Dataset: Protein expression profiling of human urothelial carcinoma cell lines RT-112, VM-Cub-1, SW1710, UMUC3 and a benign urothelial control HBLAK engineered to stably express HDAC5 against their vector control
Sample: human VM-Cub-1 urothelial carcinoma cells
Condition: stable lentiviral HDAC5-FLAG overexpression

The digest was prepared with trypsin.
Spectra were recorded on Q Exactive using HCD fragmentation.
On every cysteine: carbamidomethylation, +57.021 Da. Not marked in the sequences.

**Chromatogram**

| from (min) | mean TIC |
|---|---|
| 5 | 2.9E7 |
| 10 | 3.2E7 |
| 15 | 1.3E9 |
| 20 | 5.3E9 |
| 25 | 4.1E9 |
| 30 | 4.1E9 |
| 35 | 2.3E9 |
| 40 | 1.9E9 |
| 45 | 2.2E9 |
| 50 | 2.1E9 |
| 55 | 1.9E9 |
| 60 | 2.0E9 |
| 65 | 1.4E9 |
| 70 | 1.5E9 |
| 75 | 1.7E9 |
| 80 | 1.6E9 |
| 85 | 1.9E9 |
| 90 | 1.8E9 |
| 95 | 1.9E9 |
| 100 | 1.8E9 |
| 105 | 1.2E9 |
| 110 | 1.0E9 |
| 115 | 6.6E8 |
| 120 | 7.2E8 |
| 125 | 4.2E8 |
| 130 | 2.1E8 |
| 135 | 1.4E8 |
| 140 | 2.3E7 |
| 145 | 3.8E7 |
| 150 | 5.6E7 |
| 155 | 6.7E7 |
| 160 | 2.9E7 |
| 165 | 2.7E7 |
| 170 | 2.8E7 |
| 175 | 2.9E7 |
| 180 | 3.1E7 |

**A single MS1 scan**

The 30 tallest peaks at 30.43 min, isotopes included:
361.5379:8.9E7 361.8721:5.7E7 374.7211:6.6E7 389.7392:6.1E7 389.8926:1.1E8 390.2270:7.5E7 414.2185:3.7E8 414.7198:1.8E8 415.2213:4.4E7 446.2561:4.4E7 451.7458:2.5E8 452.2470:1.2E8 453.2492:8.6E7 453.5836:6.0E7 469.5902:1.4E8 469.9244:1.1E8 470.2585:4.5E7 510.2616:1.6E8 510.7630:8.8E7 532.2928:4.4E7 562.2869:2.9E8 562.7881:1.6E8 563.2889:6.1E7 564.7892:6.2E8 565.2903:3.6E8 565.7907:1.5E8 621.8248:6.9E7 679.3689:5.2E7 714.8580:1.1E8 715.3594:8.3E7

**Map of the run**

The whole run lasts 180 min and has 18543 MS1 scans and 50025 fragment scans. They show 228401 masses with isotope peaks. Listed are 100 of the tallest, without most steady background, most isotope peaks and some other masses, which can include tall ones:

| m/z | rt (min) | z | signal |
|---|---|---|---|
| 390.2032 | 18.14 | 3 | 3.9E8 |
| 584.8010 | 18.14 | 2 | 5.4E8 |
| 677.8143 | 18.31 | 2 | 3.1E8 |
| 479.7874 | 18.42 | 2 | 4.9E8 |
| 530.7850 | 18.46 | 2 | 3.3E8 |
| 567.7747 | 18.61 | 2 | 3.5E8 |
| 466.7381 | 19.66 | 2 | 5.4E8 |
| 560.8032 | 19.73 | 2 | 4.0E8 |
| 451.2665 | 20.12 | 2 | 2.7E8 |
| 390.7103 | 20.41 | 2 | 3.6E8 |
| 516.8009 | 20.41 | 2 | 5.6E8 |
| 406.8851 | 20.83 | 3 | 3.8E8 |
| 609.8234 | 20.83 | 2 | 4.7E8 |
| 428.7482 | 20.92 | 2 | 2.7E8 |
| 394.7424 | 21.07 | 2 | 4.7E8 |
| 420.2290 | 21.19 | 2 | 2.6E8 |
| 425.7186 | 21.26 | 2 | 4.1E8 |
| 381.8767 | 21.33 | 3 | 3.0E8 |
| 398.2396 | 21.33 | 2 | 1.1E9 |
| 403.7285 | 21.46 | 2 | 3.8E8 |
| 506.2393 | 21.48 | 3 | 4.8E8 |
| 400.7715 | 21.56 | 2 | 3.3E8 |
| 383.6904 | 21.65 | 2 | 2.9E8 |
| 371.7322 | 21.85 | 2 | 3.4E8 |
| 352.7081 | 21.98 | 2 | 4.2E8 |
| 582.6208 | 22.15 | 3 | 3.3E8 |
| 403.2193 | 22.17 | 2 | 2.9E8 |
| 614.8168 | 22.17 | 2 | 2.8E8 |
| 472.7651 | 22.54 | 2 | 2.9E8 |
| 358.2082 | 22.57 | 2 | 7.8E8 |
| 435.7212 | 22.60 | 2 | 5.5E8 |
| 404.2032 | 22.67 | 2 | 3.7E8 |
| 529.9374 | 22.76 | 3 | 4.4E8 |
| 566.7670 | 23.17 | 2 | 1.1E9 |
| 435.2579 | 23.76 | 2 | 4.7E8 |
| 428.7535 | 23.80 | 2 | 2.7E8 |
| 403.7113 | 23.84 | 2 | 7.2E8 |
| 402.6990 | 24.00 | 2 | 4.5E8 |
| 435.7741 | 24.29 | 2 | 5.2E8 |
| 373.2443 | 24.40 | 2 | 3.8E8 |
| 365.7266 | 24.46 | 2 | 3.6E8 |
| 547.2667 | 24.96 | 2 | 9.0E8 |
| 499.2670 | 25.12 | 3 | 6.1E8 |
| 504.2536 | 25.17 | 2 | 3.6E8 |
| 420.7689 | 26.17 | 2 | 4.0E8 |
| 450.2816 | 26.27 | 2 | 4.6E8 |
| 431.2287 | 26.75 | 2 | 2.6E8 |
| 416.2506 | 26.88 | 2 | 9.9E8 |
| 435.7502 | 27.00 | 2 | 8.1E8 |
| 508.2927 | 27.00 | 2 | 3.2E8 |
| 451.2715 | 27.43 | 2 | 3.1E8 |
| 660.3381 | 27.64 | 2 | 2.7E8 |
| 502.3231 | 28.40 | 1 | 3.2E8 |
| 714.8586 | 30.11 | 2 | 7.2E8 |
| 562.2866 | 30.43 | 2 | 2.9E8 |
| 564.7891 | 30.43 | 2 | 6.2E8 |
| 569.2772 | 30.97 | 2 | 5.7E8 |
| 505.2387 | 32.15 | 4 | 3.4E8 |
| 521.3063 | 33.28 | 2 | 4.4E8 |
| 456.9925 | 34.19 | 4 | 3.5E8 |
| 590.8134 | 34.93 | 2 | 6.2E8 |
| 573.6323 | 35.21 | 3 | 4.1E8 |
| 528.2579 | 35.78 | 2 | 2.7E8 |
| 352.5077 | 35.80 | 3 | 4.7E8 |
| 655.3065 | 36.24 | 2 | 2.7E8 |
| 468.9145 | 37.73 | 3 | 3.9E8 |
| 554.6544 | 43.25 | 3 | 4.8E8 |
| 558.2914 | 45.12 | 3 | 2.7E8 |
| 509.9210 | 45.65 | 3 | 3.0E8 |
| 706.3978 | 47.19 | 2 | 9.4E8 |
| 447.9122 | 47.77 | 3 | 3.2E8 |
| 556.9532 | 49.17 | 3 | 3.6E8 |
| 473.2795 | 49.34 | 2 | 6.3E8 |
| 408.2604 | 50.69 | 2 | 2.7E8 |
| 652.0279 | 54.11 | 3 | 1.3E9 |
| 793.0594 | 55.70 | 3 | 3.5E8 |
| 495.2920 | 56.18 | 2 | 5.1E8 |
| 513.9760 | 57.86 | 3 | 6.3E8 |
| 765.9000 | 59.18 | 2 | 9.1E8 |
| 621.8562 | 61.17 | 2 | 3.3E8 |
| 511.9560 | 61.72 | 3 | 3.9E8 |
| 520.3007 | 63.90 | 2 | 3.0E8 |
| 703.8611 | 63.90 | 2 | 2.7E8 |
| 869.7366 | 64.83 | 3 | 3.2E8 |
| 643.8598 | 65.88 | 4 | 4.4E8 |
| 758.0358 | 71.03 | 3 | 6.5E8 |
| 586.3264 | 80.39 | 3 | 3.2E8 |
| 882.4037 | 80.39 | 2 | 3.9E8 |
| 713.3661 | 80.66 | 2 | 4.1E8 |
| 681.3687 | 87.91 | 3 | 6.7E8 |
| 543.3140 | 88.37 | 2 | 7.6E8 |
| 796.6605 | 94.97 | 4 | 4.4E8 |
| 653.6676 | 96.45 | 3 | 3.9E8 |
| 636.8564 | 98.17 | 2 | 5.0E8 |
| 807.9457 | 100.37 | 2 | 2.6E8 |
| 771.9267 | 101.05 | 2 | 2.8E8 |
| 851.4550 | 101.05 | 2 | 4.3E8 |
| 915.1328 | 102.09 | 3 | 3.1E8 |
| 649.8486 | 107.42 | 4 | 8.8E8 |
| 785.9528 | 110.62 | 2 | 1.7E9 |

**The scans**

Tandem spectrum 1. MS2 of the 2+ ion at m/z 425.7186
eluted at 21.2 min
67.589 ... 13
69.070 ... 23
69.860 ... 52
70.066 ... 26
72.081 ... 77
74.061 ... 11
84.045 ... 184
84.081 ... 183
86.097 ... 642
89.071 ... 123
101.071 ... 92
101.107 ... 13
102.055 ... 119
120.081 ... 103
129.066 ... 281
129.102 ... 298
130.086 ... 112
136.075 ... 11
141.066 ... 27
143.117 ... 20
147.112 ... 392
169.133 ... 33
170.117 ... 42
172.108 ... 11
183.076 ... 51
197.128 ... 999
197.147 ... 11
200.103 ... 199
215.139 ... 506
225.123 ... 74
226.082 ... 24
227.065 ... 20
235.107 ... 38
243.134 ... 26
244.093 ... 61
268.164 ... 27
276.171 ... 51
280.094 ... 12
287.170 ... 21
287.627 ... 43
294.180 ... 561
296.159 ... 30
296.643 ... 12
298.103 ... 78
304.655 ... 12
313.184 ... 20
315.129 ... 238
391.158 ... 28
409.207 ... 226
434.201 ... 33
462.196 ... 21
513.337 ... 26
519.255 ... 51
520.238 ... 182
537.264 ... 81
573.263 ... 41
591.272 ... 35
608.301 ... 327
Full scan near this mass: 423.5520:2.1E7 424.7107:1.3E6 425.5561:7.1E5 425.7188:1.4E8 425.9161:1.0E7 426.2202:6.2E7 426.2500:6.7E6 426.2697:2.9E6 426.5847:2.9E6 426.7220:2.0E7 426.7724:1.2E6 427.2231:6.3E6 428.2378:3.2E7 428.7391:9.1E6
Possible identities:
- EIAQDFK - 0.99
From: Histone H3.3 (H3-3A, P84243) (or a close relative)
Peak assignments: 84.05 (E-H2O immonium), 84.08 (K-NH3 immonium), 86.10 (L/I immonium), 101.07 (Q immonium), 101.11 (K immonium), 102.06 (a1), 120.08 (F immonium), 129.10 (y1-H2O), 130.09 (y1-NH3), 147.11 (y1), 172.11 (int. AQ-CO), 200.10 (int. AQ), 215.14 (a2), 225.12 (b2-H2O), 243.13 (b2), 244.09 (int. QD), 276.17 (y2-H2O), 294.18 (y2), 296.16 (b3-H2O), 304.66 (y5++), 313.18 (int. IAQ), 315.13 (int. AQD), 391.16 (int. QDF), 409.21 (y3), 462.20 (int. AQDF), 519.26 (y4-H2O), 520.24 (y4-NH3), 537.26 (y4), 591.27 (y5-NH3), 608.30 (y5)

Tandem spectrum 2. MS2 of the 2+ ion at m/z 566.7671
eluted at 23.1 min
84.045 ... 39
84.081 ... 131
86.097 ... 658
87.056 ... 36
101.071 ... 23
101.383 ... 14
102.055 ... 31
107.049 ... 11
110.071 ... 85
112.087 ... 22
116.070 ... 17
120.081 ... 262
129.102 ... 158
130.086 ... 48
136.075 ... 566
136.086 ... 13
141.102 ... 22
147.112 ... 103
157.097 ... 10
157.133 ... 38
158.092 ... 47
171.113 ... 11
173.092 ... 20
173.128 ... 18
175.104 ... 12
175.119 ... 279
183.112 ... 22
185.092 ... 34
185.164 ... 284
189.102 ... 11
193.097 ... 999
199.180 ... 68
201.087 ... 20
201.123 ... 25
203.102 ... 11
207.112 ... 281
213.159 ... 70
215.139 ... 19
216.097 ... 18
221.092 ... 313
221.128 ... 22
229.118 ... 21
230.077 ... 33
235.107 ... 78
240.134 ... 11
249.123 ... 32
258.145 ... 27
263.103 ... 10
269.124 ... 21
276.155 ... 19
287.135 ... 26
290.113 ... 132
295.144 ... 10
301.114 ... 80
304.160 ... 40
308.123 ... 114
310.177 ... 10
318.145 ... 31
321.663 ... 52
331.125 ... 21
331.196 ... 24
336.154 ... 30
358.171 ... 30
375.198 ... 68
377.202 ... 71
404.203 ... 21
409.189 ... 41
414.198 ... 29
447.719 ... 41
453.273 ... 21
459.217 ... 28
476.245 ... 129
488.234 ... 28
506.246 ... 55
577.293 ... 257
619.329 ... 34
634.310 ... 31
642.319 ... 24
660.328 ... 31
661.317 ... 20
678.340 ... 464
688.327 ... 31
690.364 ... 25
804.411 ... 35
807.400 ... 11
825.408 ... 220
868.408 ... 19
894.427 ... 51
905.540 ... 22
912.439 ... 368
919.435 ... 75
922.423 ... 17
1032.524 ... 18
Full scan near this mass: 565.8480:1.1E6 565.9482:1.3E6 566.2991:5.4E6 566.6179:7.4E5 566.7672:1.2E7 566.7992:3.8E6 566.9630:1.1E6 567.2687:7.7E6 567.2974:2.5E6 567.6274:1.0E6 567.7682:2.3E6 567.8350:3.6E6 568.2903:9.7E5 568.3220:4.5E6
Possible identities:
- GYSFTTTAER - 0.99
From: Actin, cytoplasmic 2 (ACTG1, P63261) (or a close relative)
Peak assignments: 84.05 (E-H2O immonium), 102.06 (E immonium), 112.09 (R-NH3 immonium), 120.08 (F immonium), 136.08 (Y immonium), 158.09 (y1-NH3), 173.09 (int. TA), 175.12 (y1), 185.09 (int. TT-H2O), 193.10 (a2), 201.09 (int. AE), 203.10 (int. TT), 207.11 (int. SF-CO), 221.09 (b2), 221.13 (int. FT-CO), 235.11 (int. SF), 249.12 (int. FT), 287.14 (y2-NH3), 290.11 (b3-H2O), 304.16 (y2), 308.12 (b3), 318.15 (int. SFT-H2O), 336.15 (int. SFT), 358.17 (y3-NH3), 375.20 (y3), 404.20 (y7-H2O++), 447.72 (y8-H2O++), 459.22 (y4-NH3), 476.25 (y4), 577.29 (y5), 660.33 (y6-H2O), 661.32 (y6-NH3), 678.34 (y6), 807.40 (y7-H2O), 825.41 (y7), 894.43 (y8-H2O), 912.44 (y8)

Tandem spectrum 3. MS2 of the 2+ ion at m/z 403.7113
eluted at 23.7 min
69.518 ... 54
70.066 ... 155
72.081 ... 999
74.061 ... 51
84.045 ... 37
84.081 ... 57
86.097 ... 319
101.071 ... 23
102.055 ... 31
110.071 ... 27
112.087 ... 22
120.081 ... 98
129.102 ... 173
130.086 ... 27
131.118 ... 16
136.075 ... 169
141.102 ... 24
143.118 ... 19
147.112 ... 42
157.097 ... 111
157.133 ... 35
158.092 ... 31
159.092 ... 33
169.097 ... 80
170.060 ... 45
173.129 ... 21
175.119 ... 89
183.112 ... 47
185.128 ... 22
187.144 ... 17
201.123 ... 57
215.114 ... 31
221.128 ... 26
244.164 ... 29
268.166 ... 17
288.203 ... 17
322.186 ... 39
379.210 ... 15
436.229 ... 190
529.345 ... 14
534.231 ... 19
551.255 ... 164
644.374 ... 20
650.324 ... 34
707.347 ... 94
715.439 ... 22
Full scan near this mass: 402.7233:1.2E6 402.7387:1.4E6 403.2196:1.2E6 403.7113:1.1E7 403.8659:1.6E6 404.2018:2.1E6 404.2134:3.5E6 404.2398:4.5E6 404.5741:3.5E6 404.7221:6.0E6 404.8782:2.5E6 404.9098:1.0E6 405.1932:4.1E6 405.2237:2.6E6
Possible identities:
- VGVN[Deamidated]GFGR - 0.99
From: Glyceraldehyde-3-phosphate dehydrogenase (GAPDH, P04406)
Peak assignments: 72.08 (V immonium), 112.09 (R-NH3 immonium), 120.08 (F immonium), 129.10 (a2), 157.10 (b2), 158.09 (y1-NH3), 175.12 (y1), 215.11 (y2-NH3), 379.21 (y3), 436.23 (y4), 534.23 (y5-NH3), 551.26 (y5), 650.32 (y6), 707.35 (y7)

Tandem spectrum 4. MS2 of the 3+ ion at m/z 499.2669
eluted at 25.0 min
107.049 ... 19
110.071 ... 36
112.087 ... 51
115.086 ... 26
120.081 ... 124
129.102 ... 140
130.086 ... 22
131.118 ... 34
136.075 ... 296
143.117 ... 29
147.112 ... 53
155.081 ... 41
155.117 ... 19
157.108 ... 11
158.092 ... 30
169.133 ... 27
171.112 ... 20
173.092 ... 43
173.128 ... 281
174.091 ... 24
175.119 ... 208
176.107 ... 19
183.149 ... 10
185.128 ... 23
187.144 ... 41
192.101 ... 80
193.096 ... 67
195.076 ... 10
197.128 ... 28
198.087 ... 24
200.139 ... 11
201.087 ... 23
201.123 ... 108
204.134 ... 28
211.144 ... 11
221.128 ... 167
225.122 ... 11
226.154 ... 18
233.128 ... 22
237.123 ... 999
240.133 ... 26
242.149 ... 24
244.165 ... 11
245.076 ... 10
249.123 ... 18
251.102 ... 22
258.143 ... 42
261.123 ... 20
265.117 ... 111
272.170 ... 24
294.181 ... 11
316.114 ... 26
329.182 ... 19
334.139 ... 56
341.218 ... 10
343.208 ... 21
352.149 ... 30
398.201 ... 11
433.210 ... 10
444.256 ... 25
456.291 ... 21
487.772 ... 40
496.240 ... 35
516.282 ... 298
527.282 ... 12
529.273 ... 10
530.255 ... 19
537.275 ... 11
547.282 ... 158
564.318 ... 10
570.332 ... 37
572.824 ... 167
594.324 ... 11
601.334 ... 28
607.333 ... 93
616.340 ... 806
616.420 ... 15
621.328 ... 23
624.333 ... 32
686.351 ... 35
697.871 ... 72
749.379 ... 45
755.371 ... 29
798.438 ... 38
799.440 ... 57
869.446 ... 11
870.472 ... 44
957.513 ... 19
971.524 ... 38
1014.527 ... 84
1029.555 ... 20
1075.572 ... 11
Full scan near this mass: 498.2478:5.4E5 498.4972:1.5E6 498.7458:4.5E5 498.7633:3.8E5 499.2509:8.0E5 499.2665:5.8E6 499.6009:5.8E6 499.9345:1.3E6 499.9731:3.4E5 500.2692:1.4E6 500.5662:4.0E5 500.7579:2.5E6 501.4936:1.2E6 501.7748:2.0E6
Possible identities:
- TYSLGSALRPSTSR - 0.99
From: Vimentin (VIM, P08670)
Peak assignments: 112.09 (R-NH3 immonium), 136.08 (Y immonium), 143.12 (int. LG-CO), 157.11 (y1-H2O), 158.09 (y1-NH3), 171.11 (int. LG), 173.13 (int. SL-CO), 175.12 (y1), 185.13 (int. AL), 201.12 (int. SL), 237.12 (a2), 240.13 (int. SLG-H2O), 251.10 (int. YS), 258.14 (int. SLG), 265.12 (b2), 329.18 (int. LGSA), 334.14 (b3-H2O), 352.15 (b3), 444.26 (y8++), 487.77 (y9++), 516.28 (y10++), 529.27 (y5-H2O), 530.26 (y5-NH3), 547.28 (y5), 572.82 (y11++), 607.33 (y12-H2O++), 616.34 (y12++), 686.35 (y6-NH3), 697.87 (y13++), 799.44 (y7-NH3), 870.47 (y8-NH3), 957.51 (y9-NH3), 1014.53 (y10-NH3)

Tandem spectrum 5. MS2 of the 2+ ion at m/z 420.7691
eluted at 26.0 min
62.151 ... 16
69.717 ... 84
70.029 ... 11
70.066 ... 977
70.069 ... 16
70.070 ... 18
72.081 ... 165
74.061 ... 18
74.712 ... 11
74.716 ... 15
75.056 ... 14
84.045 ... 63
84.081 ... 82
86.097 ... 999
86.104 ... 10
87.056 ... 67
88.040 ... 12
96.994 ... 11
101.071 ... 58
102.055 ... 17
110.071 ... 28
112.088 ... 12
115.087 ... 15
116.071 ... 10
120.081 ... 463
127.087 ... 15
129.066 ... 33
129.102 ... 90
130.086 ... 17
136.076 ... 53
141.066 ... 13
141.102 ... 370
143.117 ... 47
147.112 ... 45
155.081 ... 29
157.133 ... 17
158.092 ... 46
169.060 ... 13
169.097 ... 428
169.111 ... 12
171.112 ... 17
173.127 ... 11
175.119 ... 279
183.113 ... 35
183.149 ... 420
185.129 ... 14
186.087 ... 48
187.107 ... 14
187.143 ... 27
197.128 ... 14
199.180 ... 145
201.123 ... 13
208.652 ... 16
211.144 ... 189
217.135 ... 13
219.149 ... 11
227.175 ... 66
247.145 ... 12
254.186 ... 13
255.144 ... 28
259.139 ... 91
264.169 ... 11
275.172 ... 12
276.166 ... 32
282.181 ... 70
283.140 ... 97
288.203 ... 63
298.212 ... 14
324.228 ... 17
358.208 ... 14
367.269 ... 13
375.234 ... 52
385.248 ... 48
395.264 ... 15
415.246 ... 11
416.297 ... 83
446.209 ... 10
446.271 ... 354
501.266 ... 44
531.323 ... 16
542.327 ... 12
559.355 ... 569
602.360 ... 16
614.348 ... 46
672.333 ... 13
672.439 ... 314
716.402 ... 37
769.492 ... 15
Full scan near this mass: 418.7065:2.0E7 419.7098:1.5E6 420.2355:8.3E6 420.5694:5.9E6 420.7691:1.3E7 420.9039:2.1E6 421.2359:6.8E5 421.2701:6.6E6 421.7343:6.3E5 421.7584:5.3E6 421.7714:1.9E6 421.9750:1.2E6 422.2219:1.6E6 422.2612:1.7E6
Possible identities:
- APIIAVTR - 0.99
From: Pyruvate kinase PKM (PKM, P14618)
Peak assignments: 70.07 (P immonium), 72.08 (V immonium), 74.06 (T immonium), 86.10 (L/I immonium), 112.09 (R-NH3 immonium), 141.10 (a2), 143.12 (int. AV-CO), 157.13 (int. IA-CO), 158.09 (y1-NH3), 169.10 (b2), 171.11 (int. AV), 173.13 (int. VT-CO), 175.12 (y1), 183.11 (int. VT-H2O), 183.15 (int. PI-CO), 185.13 (int. IA), 199.18 (int. II-CO), 201.12 (int. VT), 211.14 (int. PI), 227.18 (int. II), 254.19 (a3), 259.14 (y2-NH3), 264.17 (b3-H2O), 276.17 (y2), 282.18 (b3), 298.21 (int. IIA), 324.23 (int. PII), 358.21 (y3-NH3), 367.27 (a4), 375.23 (y3), 385.25 (y7++), 395.26 (b4), 446.27 (y4), 542.33 (y5-NH3), 559.36 (y5), 672.44 (y6), 769.49 (y7)

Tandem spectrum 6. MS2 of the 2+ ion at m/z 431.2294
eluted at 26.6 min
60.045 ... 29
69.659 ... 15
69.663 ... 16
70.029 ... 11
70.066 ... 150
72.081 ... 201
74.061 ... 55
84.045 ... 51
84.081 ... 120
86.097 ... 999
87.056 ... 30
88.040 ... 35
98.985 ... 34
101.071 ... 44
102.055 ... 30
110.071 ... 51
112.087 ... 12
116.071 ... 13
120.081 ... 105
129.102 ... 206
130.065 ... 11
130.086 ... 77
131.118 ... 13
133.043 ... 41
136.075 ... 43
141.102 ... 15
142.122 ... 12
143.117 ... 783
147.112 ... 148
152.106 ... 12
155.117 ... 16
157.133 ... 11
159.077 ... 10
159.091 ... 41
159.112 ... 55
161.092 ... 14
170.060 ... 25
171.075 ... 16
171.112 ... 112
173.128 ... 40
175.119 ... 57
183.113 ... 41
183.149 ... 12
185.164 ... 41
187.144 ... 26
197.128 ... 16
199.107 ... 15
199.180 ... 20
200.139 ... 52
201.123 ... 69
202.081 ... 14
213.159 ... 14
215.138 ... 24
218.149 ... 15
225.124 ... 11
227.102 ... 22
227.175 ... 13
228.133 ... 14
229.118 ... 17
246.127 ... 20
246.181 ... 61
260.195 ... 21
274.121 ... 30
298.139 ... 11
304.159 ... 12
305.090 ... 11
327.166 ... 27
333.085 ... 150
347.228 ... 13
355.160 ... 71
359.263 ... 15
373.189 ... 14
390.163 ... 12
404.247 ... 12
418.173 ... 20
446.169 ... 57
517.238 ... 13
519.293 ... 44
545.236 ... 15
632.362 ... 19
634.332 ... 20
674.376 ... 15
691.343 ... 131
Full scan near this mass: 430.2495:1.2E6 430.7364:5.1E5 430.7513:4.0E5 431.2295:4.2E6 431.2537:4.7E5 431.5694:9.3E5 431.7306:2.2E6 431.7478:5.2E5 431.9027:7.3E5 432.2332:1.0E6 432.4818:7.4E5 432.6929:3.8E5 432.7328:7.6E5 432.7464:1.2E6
Possible identities:
- GLGDCLVK - 0.99
From: ADP/ATP translocase 2 (SLC25A5, P05141) (or a close relative)
Peak assignments: 72.08 (V immonium), 84.08 (K-NH3 immonium), 86.10 (L/I immonium), 88.04 (D immonium), 129.10 (y1-H2O), 130.09 (y1-NH3), 133.04 (C(cam) immonium), 143.12 (a2), 147.11 (y1), 171.11 (b2), 185.16 (int. LV-CO), 200.14 (a3), 213.16 (int. LV), 228.13 (b3), 246.13 (int. CL-CO), 246.18 (y2), 274.12 (int. CL), 333.09 (int. GDC), 359.26 (y3), 373.19 (int. CLV), 446.17 (int. LGDC), 519.29 (y4), 691.34 (y6)

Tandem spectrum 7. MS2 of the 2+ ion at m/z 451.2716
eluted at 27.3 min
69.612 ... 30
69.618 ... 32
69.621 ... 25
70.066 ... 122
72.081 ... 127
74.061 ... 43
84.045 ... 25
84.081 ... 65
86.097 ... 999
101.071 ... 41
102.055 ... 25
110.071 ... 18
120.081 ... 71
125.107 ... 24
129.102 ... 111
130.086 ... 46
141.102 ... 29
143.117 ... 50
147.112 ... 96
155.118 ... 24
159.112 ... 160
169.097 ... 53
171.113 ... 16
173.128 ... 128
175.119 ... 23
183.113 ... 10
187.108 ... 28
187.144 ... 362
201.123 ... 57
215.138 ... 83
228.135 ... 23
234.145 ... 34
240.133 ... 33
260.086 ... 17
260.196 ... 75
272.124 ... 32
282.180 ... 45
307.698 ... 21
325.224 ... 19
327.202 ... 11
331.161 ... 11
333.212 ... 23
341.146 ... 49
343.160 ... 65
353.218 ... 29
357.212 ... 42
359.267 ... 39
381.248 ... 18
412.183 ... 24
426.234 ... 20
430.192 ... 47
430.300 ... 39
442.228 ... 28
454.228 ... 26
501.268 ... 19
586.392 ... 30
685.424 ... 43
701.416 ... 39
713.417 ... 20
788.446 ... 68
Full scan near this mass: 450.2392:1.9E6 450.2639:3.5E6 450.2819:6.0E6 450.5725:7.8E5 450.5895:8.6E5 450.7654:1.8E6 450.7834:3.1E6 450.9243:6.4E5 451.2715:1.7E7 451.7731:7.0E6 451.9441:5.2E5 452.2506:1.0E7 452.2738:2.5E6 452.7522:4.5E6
Possible identities:
- LSDGVAVLK - 0.99
From: 60 kDa heat shock protein, mitochondrial (HSPD1, P10809)
Peak assignments: 72.08 (V immonium), 84.08 (K-NH3 immonium), 86.10 (L/I immonium), 129.10 (y1-H2O), 130.09 (y1-NH3), 143.12 (int. VA-CO), 147.11 (y1), 171.11 (int. VA), 173.13 (a2), 183.11 (b2-H2O), 201.12 (b2), 228.14 (int. GVA), 260.09 (int. SDG), 260.20 (y2), 272.12 (int. DGV), 327.20 (int. GVAV), 343.16 (int. DGVA), 359.27 (y3), 430.30 (y4), 454.23 (b5-H2O), 586.39 (y6), 701.42 (y7), 788.45 (y8)

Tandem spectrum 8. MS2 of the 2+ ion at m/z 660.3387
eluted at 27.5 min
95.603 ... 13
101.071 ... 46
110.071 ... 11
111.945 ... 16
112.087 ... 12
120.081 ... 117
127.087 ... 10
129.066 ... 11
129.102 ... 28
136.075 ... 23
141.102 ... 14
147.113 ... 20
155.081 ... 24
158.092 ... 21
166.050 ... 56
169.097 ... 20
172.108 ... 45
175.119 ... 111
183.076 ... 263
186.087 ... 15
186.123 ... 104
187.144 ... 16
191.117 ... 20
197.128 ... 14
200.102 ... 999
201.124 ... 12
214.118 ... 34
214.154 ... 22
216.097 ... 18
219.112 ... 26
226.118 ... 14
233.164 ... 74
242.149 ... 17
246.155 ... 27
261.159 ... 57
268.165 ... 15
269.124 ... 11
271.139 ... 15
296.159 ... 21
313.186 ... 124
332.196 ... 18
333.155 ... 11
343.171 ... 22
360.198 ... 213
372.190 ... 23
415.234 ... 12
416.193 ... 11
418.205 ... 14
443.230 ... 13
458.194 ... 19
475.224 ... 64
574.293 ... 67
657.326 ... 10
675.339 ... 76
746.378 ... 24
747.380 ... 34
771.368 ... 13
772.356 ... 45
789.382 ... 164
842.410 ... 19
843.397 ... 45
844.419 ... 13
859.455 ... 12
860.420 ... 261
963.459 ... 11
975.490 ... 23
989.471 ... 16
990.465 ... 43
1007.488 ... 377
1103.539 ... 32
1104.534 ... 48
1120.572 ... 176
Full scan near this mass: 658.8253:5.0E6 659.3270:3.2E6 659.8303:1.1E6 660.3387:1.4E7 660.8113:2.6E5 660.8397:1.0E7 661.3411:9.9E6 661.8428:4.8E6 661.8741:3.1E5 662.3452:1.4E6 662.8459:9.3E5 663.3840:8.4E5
Possible identities:
- AQIFANTVDNAR - 0.99
From: Keratin, type I cytoskeletal 18 (KRT18, P05783) (or a close relative)
Peak assignments: 101.07 (Q immonium), 112.09 (R-NH3 immonium), 120.08 (F immonium), 158.09 (y1-NH3), 172.11 (a2), 175.12 (y1), 183.08 (b2-NH3), 186.09 (int. AN), 191.12 (int. FA-CO), 200.10 (b2), 201.12 (int. TV), 214.15 (int. QI-CO), 216.10 (int. NT), 219.11 (int. FA), 233.16 (int. IF-CO), 242.15 (int. QI), 246.16 (y2), 261.16 (int. IF), 296.16 (b3-NH3), 313.19 (b3), 332.20 (int. IFA), 333.16 (int. FAN), 343.17 (y3-NH3), 360.20 (y3), 443.23 (b4-NH3), 458.19 (y4-NH3), 475.22 (y4), 574.29 (y5), 657.33 (y6-H2O), 675.34 (y6), 746.38 (b7), 771.37 (y7-H2O), 772.36 (y7-NH3), 789.38 (y7), 842.41 (y8-H2O), 843.40 (y8-NH3), 860.42 (y8), 989.47 (y9-H2O), 990.47 (y9-NH3), 1007.49 (y9), 1103.54 (y10-NH3), 1120.57 (y10)

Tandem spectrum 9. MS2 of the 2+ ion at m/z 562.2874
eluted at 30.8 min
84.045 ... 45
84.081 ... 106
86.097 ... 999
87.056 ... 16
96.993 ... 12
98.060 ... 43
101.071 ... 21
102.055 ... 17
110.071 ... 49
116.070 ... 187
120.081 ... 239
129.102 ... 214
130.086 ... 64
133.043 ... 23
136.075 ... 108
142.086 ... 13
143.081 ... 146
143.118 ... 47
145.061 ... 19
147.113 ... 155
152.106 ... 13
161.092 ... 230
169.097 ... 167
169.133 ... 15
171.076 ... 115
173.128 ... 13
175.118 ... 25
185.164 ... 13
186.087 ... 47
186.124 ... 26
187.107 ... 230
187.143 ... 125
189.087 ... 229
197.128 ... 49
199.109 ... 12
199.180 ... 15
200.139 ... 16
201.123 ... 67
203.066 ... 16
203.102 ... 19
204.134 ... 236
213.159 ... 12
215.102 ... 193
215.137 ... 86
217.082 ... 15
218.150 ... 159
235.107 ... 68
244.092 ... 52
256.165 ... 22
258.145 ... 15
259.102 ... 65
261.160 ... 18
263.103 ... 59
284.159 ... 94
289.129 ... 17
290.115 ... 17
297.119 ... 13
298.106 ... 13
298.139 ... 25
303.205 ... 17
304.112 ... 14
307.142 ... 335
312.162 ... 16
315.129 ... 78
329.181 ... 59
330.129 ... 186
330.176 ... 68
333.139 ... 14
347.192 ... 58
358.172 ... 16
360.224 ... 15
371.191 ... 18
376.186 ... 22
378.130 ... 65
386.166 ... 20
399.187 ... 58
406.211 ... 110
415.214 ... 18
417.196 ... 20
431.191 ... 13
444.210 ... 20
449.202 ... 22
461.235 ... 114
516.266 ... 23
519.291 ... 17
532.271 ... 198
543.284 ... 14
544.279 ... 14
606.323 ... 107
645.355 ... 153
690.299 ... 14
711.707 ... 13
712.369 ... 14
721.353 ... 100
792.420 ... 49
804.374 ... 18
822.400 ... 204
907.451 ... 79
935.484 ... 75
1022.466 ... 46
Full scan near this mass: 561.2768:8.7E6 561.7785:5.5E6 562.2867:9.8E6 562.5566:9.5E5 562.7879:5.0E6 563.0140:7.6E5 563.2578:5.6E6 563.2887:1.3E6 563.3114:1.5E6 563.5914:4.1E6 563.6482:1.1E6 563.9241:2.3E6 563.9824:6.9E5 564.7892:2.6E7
Possible identities:
- STLTDSLVCK - 0.99
From: Elongation factor 2 (EEF2, P13639)
Peak assignments: 84.08 (K-NH3 immonium), 86.10 (L/I immonium), 129.10 (y1-H2O), 130.09 (y1-NH3), 133.04 (C(cam) immonium), 147.11 (y1), 161.09 (a2), 171.08 (b2-H2O), 189.09 (b2), 284.16 (b3-H2O), 289.13 (y2-H2O), 290.12 (y2-NH3), 304.11 (int. TDS), 307.14 (y2), 406.21 (y3), 417.20 (int. LTDS), 519.29 (y4), 606.32 (y5), 721.35 (y6), 822.40 (y7), 935.48 (y8)

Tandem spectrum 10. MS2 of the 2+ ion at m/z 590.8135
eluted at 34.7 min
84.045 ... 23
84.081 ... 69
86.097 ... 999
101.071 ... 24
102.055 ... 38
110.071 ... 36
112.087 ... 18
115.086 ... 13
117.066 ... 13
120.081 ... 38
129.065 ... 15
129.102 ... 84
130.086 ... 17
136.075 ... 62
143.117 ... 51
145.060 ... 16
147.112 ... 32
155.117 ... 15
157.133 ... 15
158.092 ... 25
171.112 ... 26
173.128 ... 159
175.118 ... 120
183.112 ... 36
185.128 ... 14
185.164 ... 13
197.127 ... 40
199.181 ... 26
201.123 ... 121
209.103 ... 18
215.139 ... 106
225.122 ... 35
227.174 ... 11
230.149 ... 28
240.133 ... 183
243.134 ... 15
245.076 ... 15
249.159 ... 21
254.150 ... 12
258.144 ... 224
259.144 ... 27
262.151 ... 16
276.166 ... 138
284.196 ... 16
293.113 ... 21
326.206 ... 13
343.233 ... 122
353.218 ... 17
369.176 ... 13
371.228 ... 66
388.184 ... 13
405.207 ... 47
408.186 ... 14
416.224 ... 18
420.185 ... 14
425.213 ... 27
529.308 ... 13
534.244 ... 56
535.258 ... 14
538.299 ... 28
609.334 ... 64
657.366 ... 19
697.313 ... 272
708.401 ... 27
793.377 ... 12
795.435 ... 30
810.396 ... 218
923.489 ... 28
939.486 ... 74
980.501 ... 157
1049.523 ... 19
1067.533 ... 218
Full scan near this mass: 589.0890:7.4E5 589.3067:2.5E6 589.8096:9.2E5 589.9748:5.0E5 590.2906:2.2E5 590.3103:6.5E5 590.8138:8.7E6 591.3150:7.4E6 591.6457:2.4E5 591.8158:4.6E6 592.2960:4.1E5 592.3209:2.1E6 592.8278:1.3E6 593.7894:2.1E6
Possible identities:
- ISGLIYEETR - 0.99
From: Histone H4 (H4C1, P62805)
Peak assignments: 84.05 (E-H2O immonium), 86.10 (L/I immonium), 102.06 (E immonium), 112.09 (R-NH3 immonium), 117.07 (int. SG-CO), 136.08 (Y immonium), 143.12 (int. GL-CO), 145.06 (int. SG), 158.09 (y1-NH3), 171.11 (int. GL), 173.13 (a2), 175.12 (y1), 183.11 (b2-H2O), 199.18 (int. LI-CO), 201.12 (b2), 227.17 (int. LI), 230.15 (a3), 240.13 (b3-H2O), 258.14 (b3), 276.17 (y2), 284.20 (int. GLI), 293.11 (int. YE), 343.23 (a4), 353.22 (b4-H2O), 371.23 (b4), 388.18 (y3-NH3), 405.21 (y3), 534.24 (y4), 697.31 (y5), 793.38 (y6-NH3), 810.40 (y6), 923.49 (y7), 980.50 (y8), 1049.52 (y9-H2O), 1067.53 (y9)

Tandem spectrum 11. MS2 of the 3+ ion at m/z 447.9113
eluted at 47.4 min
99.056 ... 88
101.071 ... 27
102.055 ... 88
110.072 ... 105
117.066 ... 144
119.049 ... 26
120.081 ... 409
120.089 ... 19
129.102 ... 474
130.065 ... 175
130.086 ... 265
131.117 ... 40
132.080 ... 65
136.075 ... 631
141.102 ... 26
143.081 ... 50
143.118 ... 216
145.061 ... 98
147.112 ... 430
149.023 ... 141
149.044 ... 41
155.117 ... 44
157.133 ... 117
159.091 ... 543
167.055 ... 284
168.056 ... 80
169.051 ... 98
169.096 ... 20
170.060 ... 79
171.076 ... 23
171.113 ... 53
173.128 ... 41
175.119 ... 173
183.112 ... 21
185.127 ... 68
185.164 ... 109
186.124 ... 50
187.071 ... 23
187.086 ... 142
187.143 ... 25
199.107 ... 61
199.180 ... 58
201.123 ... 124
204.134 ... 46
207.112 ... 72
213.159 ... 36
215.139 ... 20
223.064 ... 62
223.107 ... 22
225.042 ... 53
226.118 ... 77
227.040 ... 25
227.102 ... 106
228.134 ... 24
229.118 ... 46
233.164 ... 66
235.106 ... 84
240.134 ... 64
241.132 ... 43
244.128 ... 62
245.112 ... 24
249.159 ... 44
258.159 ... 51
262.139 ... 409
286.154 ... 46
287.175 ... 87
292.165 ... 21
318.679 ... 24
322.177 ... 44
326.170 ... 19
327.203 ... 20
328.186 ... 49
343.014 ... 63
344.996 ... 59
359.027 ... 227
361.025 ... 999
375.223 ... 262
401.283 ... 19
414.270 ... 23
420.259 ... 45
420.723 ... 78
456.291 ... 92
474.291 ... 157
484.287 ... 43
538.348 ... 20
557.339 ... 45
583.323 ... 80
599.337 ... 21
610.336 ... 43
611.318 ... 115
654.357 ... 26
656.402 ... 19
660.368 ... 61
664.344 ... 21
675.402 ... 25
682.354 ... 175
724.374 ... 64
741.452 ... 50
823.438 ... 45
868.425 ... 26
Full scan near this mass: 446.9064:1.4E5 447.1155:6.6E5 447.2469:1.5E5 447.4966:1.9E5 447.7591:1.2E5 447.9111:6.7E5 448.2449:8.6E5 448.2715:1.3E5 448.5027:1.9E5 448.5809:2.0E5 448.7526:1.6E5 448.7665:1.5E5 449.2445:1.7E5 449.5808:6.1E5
Possible identities:
- GSFK[Dimethyl]YAWVLDK - 0.85
From: Elongation factor 1-alpha 1 (EEF1A1, P68104) (or a close relative)
Peak assignments: 117.07 (a2), 120.08 (F immonium), 129.10 (y1-H2O), 130.09 (y1-NH3), 136.08 (Y immonium), 145.06 (b2), 147.11 (y1), 159.09 (W immonium), 244.13 (y2-H2O), 245.11 (y2-NH3), 262.14 (y2), 322.18 (y5-NH3++), 328.19 (int. VLD), 375.22 (y3), 474.29 (y4), 583.32 (a5), 599.34 (y9++), 611.32 (b5), 654.36 (a6), 660.37 (y5), 664.34 (b6-H2O), 682.35 (b6), 868.43 (b7)

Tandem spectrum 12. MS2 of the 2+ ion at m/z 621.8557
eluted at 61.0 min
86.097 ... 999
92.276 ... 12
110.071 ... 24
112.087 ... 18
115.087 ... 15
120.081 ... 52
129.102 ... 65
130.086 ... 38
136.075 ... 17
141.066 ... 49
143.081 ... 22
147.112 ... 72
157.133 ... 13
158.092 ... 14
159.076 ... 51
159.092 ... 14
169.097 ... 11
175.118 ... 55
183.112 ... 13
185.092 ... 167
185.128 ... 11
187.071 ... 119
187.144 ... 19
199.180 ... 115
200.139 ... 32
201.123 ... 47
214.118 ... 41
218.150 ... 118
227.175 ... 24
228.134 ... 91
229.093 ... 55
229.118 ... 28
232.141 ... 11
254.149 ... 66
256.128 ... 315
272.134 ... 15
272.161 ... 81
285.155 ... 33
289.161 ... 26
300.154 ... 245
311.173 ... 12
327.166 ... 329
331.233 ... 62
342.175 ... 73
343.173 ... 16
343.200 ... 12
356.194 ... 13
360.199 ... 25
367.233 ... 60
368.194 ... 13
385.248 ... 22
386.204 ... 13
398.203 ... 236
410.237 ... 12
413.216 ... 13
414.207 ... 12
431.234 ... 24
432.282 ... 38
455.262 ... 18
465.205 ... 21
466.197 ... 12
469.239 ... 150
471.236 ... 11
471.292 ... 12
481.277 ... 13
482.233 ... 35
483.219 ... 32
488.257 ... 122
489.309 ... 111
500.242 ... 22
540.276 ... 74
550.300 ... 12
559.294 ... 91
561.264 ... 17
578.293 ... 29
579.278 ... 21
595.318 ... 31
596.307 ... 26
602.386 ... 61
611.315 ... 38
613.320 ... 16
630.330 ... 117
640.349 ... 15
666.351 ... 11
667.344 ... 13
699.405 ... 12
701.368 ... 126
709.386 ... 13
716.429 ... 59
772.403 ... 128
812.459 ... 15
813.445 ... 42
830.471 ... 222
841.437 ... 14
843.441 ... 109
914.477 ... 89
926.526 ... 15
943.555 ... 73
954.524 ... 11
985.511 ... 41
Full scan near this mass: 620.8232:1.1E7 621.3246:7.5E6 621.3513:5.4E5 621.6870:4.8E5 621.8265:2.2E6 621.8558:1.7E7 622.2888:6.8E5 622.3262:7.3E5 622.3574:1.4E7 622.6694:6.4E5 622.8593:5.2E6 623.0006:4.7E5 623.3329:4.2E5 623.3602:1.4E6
Possible identities:
- ADLINNLGTIAK - 0.99
From: Heat shock protein HSP 90-alpha (HSP90AA1, P07900) (or a close relative)
Peak assignments: 86.10 (L/I immonium), 129.10 (y1-H2O), 130.09 (y1-NH3), 147.11 (y1), 159.08 (a2), 187.07 (b2), 200.14 (y2-H2O), 201.12 (y2-NH3), 218.15 (y2), 272.16 (a3), 285.16 (int. NLG), 300.15 (b3), 331.23 (y3), 342.18 (int. INN), 386.20 (int. NLGT), 432.28 (y4), 455.26 (int. LINN), 471.29 (y5-H2O), 602.39 (y6), 699.41 (y7-NH3), 716.43 (y7), 812.46 (y8-H2O), 813.45 (y8-NH3), 830.47 (y8), 926.53 (y9-NH3), 943.56 (y9)

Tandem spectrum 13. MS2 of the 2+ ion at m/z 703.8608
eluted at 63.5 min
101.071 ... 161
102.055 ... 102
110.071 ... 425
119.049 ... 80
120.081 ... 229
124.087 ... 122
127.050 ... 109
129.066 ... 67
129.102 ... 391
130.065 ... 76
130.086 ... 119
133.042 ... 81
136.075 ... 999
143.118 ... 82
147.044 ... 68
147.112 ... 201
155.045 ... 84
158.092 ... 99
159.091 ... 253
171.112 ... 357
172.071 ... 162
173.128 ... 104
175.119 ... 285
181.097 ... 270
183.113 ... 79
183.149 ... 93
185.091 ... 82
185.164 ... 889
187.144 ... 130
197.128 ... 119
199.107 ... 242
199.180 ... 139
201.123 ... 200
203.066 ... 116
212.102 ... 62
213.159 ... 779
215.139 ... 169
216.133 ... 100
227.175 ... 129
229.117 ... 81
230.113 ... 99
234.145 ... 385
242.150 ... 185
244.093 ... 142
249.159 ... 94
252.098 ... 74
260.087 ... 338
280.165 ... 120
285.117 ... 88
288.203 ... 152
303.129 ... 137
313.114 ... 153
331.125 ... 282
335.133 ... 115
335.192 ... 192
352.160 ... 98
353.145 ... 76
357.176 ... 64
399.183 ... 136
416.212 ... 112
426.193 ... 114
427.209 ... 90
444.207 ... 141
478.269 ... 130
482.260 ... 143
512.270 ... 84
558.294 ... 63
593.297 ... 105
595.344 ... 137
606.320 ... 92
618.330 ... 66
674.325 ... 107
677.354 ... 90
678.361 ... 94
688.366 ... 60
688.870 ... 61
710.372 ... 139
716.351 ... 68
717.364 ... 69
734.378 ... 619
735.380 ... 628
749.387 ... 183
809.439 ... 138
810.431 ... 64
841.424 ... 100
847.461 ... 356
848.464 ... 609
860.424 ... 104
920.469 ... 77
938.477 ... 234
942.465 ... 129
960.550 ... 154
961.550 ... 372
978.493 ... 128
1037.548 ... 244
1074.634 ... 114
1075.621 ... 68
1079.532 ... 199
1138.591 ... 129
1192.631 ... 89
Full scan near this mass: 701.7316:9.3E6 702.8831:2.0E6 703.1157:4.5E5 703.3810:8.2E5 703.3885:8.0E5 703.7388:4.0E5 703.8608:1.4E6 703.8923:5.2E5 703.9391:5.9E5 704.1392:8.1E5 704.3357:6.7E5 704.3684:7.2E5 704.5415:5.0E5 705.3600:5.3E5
Possible identities:
- GNPTVEVDLFTSK - 0.99
From: Alpha-enolase (ENO1, P06733)
Peak assignments: 102.06 (E immonium), 120.08 (F immonium), 129.10 (y1-H2O), 130.09 (y1-NH3), 147.11 (y1), 155.05 (b2-NH3), 172.07 (b2), 216.13 (y2-H2O), 234.15 (y2), 252.10 (b3-NH3), 335.19 (y3), 352.16 (b4-H2O), 353.15 (b4-NH3), 482.26 (y4), 595.34 (y5), 618.33 (y11++), 710.37 (y6), 809.44 (y7), 920.47 (y8-H2O), 938.48 (y8), 1037.55 (y9), 1138.59 (y10)

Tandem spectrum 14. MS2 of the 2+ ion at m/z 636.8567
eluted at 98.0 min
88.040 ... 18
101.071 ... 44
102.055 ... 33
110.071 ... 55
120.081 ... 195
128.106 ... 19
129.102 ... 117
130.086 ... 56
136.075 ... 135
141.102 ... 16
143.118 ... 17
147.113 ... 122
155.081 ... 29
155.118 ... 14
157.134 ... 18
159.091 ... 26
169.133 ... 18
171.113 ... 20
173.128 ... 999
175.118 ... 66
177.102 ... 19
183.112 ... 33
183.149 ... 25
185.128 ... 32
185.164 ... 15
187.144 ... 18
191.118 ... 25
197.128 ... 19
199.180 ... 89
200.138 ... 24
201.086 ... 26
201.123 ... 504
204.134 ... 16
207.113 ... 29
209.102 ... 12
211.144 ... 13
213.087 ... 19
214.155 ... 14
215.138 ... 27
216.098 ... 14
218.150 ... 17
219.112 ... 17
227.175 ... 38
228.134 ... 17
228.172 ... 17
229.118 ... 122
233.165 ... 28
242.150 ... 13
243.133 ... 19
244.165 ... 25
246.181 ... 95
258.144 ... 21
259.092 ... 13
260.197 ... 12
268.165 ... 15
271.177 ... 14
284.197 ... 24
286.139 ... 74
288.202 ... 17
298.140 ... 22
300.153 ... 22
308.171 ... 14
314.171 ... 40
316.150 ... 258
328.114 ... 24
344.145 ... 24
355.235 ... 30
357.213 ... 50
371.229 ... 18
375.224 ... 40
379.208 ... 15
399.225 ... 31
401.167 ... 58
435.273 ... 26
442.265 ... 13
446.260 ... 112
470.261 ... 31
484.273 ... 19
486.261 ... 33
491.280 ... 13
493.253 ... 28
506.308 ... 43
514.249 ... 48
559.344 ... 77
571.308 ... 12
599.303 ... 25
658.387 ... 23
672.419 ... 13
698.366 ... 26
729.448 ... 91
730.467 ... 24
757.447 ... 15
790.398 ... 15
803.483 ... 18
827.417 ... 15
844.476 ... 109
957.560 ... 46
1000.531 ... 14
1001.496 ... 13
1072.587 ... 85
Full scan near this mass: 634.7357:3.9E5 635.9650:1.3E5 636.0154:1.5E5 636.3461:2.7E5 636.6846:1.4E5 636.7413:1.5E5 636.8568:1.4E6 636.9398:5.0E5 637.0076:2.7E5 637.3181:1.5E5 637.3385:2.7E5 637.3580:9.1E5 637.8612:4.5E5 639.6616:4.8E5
Possible identities:
- SLDLDGIIAEVK - 0.99
From: Keratin, type II cytoskeletal 7 (KRT7, P08729) (or a close relative)
Peak assignments: 88.04 (D immonium), 102.06 (E immonium), 129.10 (y1-H2O), 130.09 (y1-NH3), 143.12 (int. GI-CO), 147.11 (y1), 157.13 (int. IA-CO), 171.11 (int. GI), 173.13 (a2), 183.11 (b2-H2O), 185.13 (int. IA), 199.18 (int. II-CO), 201.09 (int. AE), 201.12 (b2), 227.18 (int. II), 228.17 (y2-H2O), 229.12 (int. LD), 246.18 (y2), 284.20 (int. GII), 286.14 (int. LDG), 298.14 (b3-H2O), 300.15 (int. AEV), 314.17 (int. IAE), 316.15 (b3), 344.15 (int. DLD), 355.24 (int. GIIA), 357.21 (y3-H2O), 375.22 (y3), 399.23 (int. LDGI), 401.17 (int. DLDG), 446.26 (y4), 559.34 (y5), 729.45 (y7), 844.48 (y8), 957.56 (y9), 1072.59 (y10)

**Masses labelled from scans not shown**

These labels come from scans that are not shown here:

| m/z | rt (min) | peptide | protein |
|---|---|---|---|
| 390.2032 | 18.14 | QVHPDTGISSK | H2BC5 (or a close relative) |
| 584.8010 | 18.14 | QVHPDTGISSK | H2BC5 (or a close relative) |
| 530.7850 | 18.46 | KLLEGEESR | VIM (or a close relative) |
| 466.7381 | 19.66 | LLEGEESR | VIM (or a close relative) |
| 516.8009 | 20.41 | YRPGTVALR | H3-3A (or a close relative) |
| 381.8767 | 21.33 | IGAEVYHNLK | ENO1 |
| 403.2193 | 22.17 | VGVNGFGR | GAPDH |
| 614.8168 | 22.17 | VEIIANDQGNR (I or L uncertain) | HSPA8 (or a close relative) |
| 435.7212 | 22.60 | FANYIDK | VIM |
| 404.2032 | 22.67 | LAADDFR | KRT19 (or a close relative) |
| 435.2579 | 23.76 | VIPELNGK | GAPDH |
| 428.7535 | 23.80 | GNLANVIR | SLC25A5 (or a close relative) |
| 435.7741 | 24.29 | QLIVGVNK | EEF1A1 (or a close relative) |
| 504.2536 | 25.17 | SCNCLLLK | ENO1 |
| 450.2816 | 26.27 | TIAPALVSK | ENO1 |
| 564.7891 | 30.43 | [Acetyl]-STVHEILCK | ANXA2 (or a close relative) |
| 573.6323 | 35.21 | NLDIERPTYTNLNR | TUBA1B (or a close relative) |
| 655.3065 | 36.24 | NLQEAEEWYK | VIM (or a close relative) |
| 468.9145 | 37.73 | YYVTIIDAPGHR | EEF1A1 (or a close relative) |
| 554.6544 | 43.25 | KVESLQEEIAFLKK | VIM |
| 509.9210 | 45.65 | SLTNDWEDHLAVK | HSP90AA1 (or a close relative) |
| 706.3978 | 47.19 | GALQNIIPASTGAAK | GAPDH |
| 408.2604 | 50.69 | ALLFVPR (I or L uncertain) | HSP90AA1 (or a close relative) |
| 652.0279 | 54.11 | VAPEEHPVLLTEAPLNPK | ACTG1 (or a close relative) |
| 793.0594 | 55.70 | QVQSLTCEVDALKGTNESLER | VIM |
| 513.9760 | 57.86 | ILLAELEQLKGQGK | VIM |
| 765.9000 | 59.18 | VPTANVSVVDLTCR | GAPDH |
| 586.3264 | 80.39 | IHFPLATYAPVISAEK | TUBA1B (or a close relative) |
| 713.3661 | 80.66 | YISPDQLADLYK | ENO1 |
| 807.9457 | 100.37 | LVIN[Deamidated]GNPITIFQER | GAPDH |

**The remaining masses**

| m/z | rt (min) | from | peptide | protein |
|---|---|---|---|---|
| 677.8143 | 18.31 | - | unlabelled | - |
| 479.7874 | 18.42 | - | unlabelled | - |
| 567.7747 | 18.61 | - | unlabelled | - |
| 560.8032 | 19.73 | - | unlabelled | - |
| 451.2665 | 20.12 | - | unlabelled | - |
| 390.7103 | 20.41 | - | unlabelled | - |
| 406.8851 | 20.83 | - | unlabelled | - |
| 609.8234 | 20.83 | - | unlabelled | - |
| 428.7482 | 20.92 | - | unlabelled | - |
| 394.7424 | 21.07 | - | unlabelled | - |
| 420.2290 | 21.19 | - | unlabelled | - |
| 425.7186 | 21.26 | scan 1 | EIAQDFK | H3-3A (or a close relative) |
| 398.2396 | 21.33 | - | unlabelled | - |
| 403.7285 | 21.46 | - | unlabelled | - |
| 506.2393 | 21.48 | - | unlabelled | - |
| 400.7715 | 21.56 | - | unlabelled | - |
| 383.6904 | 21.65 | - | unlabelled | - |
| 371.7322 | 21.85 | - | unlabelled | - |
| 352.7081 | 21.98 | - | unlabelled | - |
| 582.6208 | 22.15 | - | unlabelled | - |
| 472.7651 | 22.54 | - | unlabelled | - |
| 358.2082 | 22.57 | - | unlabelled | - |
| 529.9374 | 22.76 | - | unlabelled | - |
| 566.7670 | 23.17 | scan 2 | GYSFTTTAER | ACTG1 (or a close relative) |
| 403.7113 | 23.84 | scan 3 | VGVN[Deamidated]GFGR | GAPDH |
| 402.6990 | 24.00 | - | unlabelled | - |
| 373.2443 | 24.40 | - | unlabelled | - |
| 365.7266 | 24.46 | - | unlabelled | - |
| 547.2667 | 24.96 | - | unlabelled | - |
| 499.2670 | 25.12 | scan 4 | TYSLGSALRPSTSR | VIM |
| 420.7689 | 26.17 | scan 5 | APIIAVTR | PKM |
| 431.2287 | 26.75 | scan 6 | GLGDCLVK | SLC25A5 (or a close relative) |
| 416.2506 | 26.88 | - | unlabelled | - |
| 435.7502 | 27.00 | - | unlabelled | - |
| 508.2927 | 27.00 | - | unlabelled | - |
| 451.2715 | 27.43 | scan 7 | LSDGVAVLK | HSPD1 |
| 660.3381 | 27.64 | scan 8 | AQIFANTVDNAR | KRT18 (or a close relative) |
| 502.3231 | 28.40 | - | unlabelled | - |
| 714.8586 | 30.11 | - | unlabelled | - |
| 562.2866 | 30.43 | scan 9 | STLTDSLVCK | EEF2 |
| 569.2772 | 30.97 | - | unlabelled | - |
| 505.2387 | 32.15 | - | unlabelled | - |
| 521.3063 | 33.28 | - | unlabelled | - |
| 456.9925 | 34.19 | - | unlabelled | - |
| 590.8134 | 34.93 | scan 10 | ISGLIYEETR | H4C1 |
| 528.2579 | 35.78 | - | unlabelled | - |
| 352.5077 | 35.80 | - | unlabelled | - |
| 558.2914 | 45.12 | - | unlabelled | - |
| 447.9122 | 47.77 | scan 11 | GSFK[Dimethyl]YAWVLDK | EEF1A1 (or a close relative) |
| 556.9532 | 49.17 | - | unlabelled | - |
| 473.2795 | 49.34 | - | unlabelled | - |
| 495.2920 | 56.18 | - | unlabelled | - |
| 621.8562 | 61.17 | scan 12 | ADLINNLGTIAK | HSP90AA1 (or a close relative) |
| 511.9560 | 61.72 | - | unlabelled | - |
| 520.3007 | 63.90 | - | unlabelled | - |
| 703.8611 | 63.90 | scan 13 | GNPTVEVDLFTSK | ENO1 |
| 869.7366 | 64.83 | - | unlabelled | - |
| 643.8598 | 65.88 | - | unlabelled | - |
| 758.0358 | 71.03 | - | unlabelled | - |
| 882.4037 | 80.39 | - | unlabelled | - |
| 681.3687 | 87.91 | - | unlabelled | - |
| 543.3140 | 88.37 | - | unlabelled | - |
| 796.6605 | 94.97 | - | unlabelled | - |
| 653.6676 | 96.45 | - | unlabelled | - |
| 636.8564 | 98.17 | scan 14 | SLDLDGIIAEVK | KRT7 (or a close relative) |
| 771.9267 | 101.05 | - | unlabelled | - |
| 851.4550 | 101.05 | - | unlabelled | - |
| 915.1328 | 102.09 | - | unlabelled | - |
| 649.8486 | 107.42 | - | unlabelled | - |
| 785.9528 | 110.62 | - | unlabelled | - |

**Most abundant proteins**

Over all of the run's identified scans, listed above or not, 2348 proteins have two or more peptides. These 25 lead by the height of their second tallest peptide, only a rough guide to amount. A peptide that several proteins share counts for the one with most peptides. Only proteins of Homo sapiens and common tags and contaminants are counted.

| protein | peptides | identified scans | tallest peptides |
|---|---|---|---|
| Actin, cytoplasmic 2 (ACTG1, P63261) | 29 | 92 | 1.3E9 1.1E9 1.1E9 |
| Glyceraldehyde-3-phosphate dehydrogenase (GAPDH, P04406) | 30 | 107 | 9.4E8 9.1E8 7.2E8 |
| Elongation factor 1-alpha 1 (EEF1A1, P68104) (or a close relative) | 28 | 74 | 1.3E9 7.6E8 6.6E8 |
| Histone H2A type 2-A (H2AC18, Q6FI13) (or a close relative) | 5 | 19 | 8.9E8 6.5E8 2.5E8 |
| Histone H4 (H4C1, P62805) | 8 | 31 | 6.9E8 6.2E8 1.0E8 |
| Vimentin (VIM, P08670) | 52 | 186 | 6.3E8 6.1E8 5.7E8 |
| Histone H2B type 1-D (H2BC5, P58876) (or a close relative) | 5 | 25 | 1.3E9 5.4E8 8.4E7 |
| Alpha-enolase (ENO1, P06733) | 35 | 88 | 4.6E8 4.1E8 3.6E8 |
| Tubulin alpha-1B chain (TUBA1B, P68363) (or a close relative) | 26 | 79 | 5.9E8 4.1E8 3.4E8 |
| Histone H3.3 (H3-3A, P84243) (or a close relative) | 5 | 8 | 5.6E8 4.1E8 1.6E8 |
| Heat shock protein HSP 90-alpha (HSP90AA1, P07900) | 46 | 111 | 6.0E8 3.3E8 3.0E8 |
| Heat shock cognate 71 kDa protein (HSPA8, P11142) | 42 | 85 | 5.5E8 2.8E8 2.5E8 |
| ADP/ATP translocase 2 (SLC25A5, P05141) | 21 | 39 | 3.2E8 2.7E8 2.6E8 |
| Keratin, type I cytoskeletal 18 (KRT18, P05783) | 23 | 45 | 2.7E8 2.4E8 2.2E8 |
| Keratin, type II cytoskeletal 7 (KRT7, P08729) | 27 | 42 | 5.0E8 2.4E8 1.2E8 |
| Annexin A2 (ANXA2, P07355) | 29 | 49 | 6.2E8 2.3E8 2.0E8 |
| Elongation factor 2 (EEF2, P13639) | 45 | 76 | 2.9E8 2.1E8 1.3E8 |
| L-lactate dehydrogenase B chain (LDHB, P07195) | 19 | 40 | 2.7E8 2.0E8 1.8E8 |
| 60 kDa heat shock protein, mitochondrial (HSPD1, P10809) | 39 | 90 | 3.1E8 1.7E8 1.5E8 |
| Tubulin beta chain (TUBB, P07437) | 25 | 66 | 1.8E8 1.7E8 1.1E8 |
| L-lactate dehydrogenase A chain (LDHA, P00338) | 14 | 32 | 2.1E8 1.7E8 6.8E7 |
| Pyruvate kinase PKM (PKM, P14618) | 35 | 75 | 4.0E8 1.6E8 1.5E8 |
| Heat shock protein HSP 90-beta (HSP90AB1, P08238) | 28 | 58 | 1.9E8 1.5E8 1.4E8 |
| Keratin, type I cytoskeletal 19 (KRT19, P08727) | 25 | 43 | 3.7E8 1.5E8 8.9E7 |
| Nucleolin (NCL, P19338) | 24 | 39 | 1.9E8 1.5E8 1.2E8 |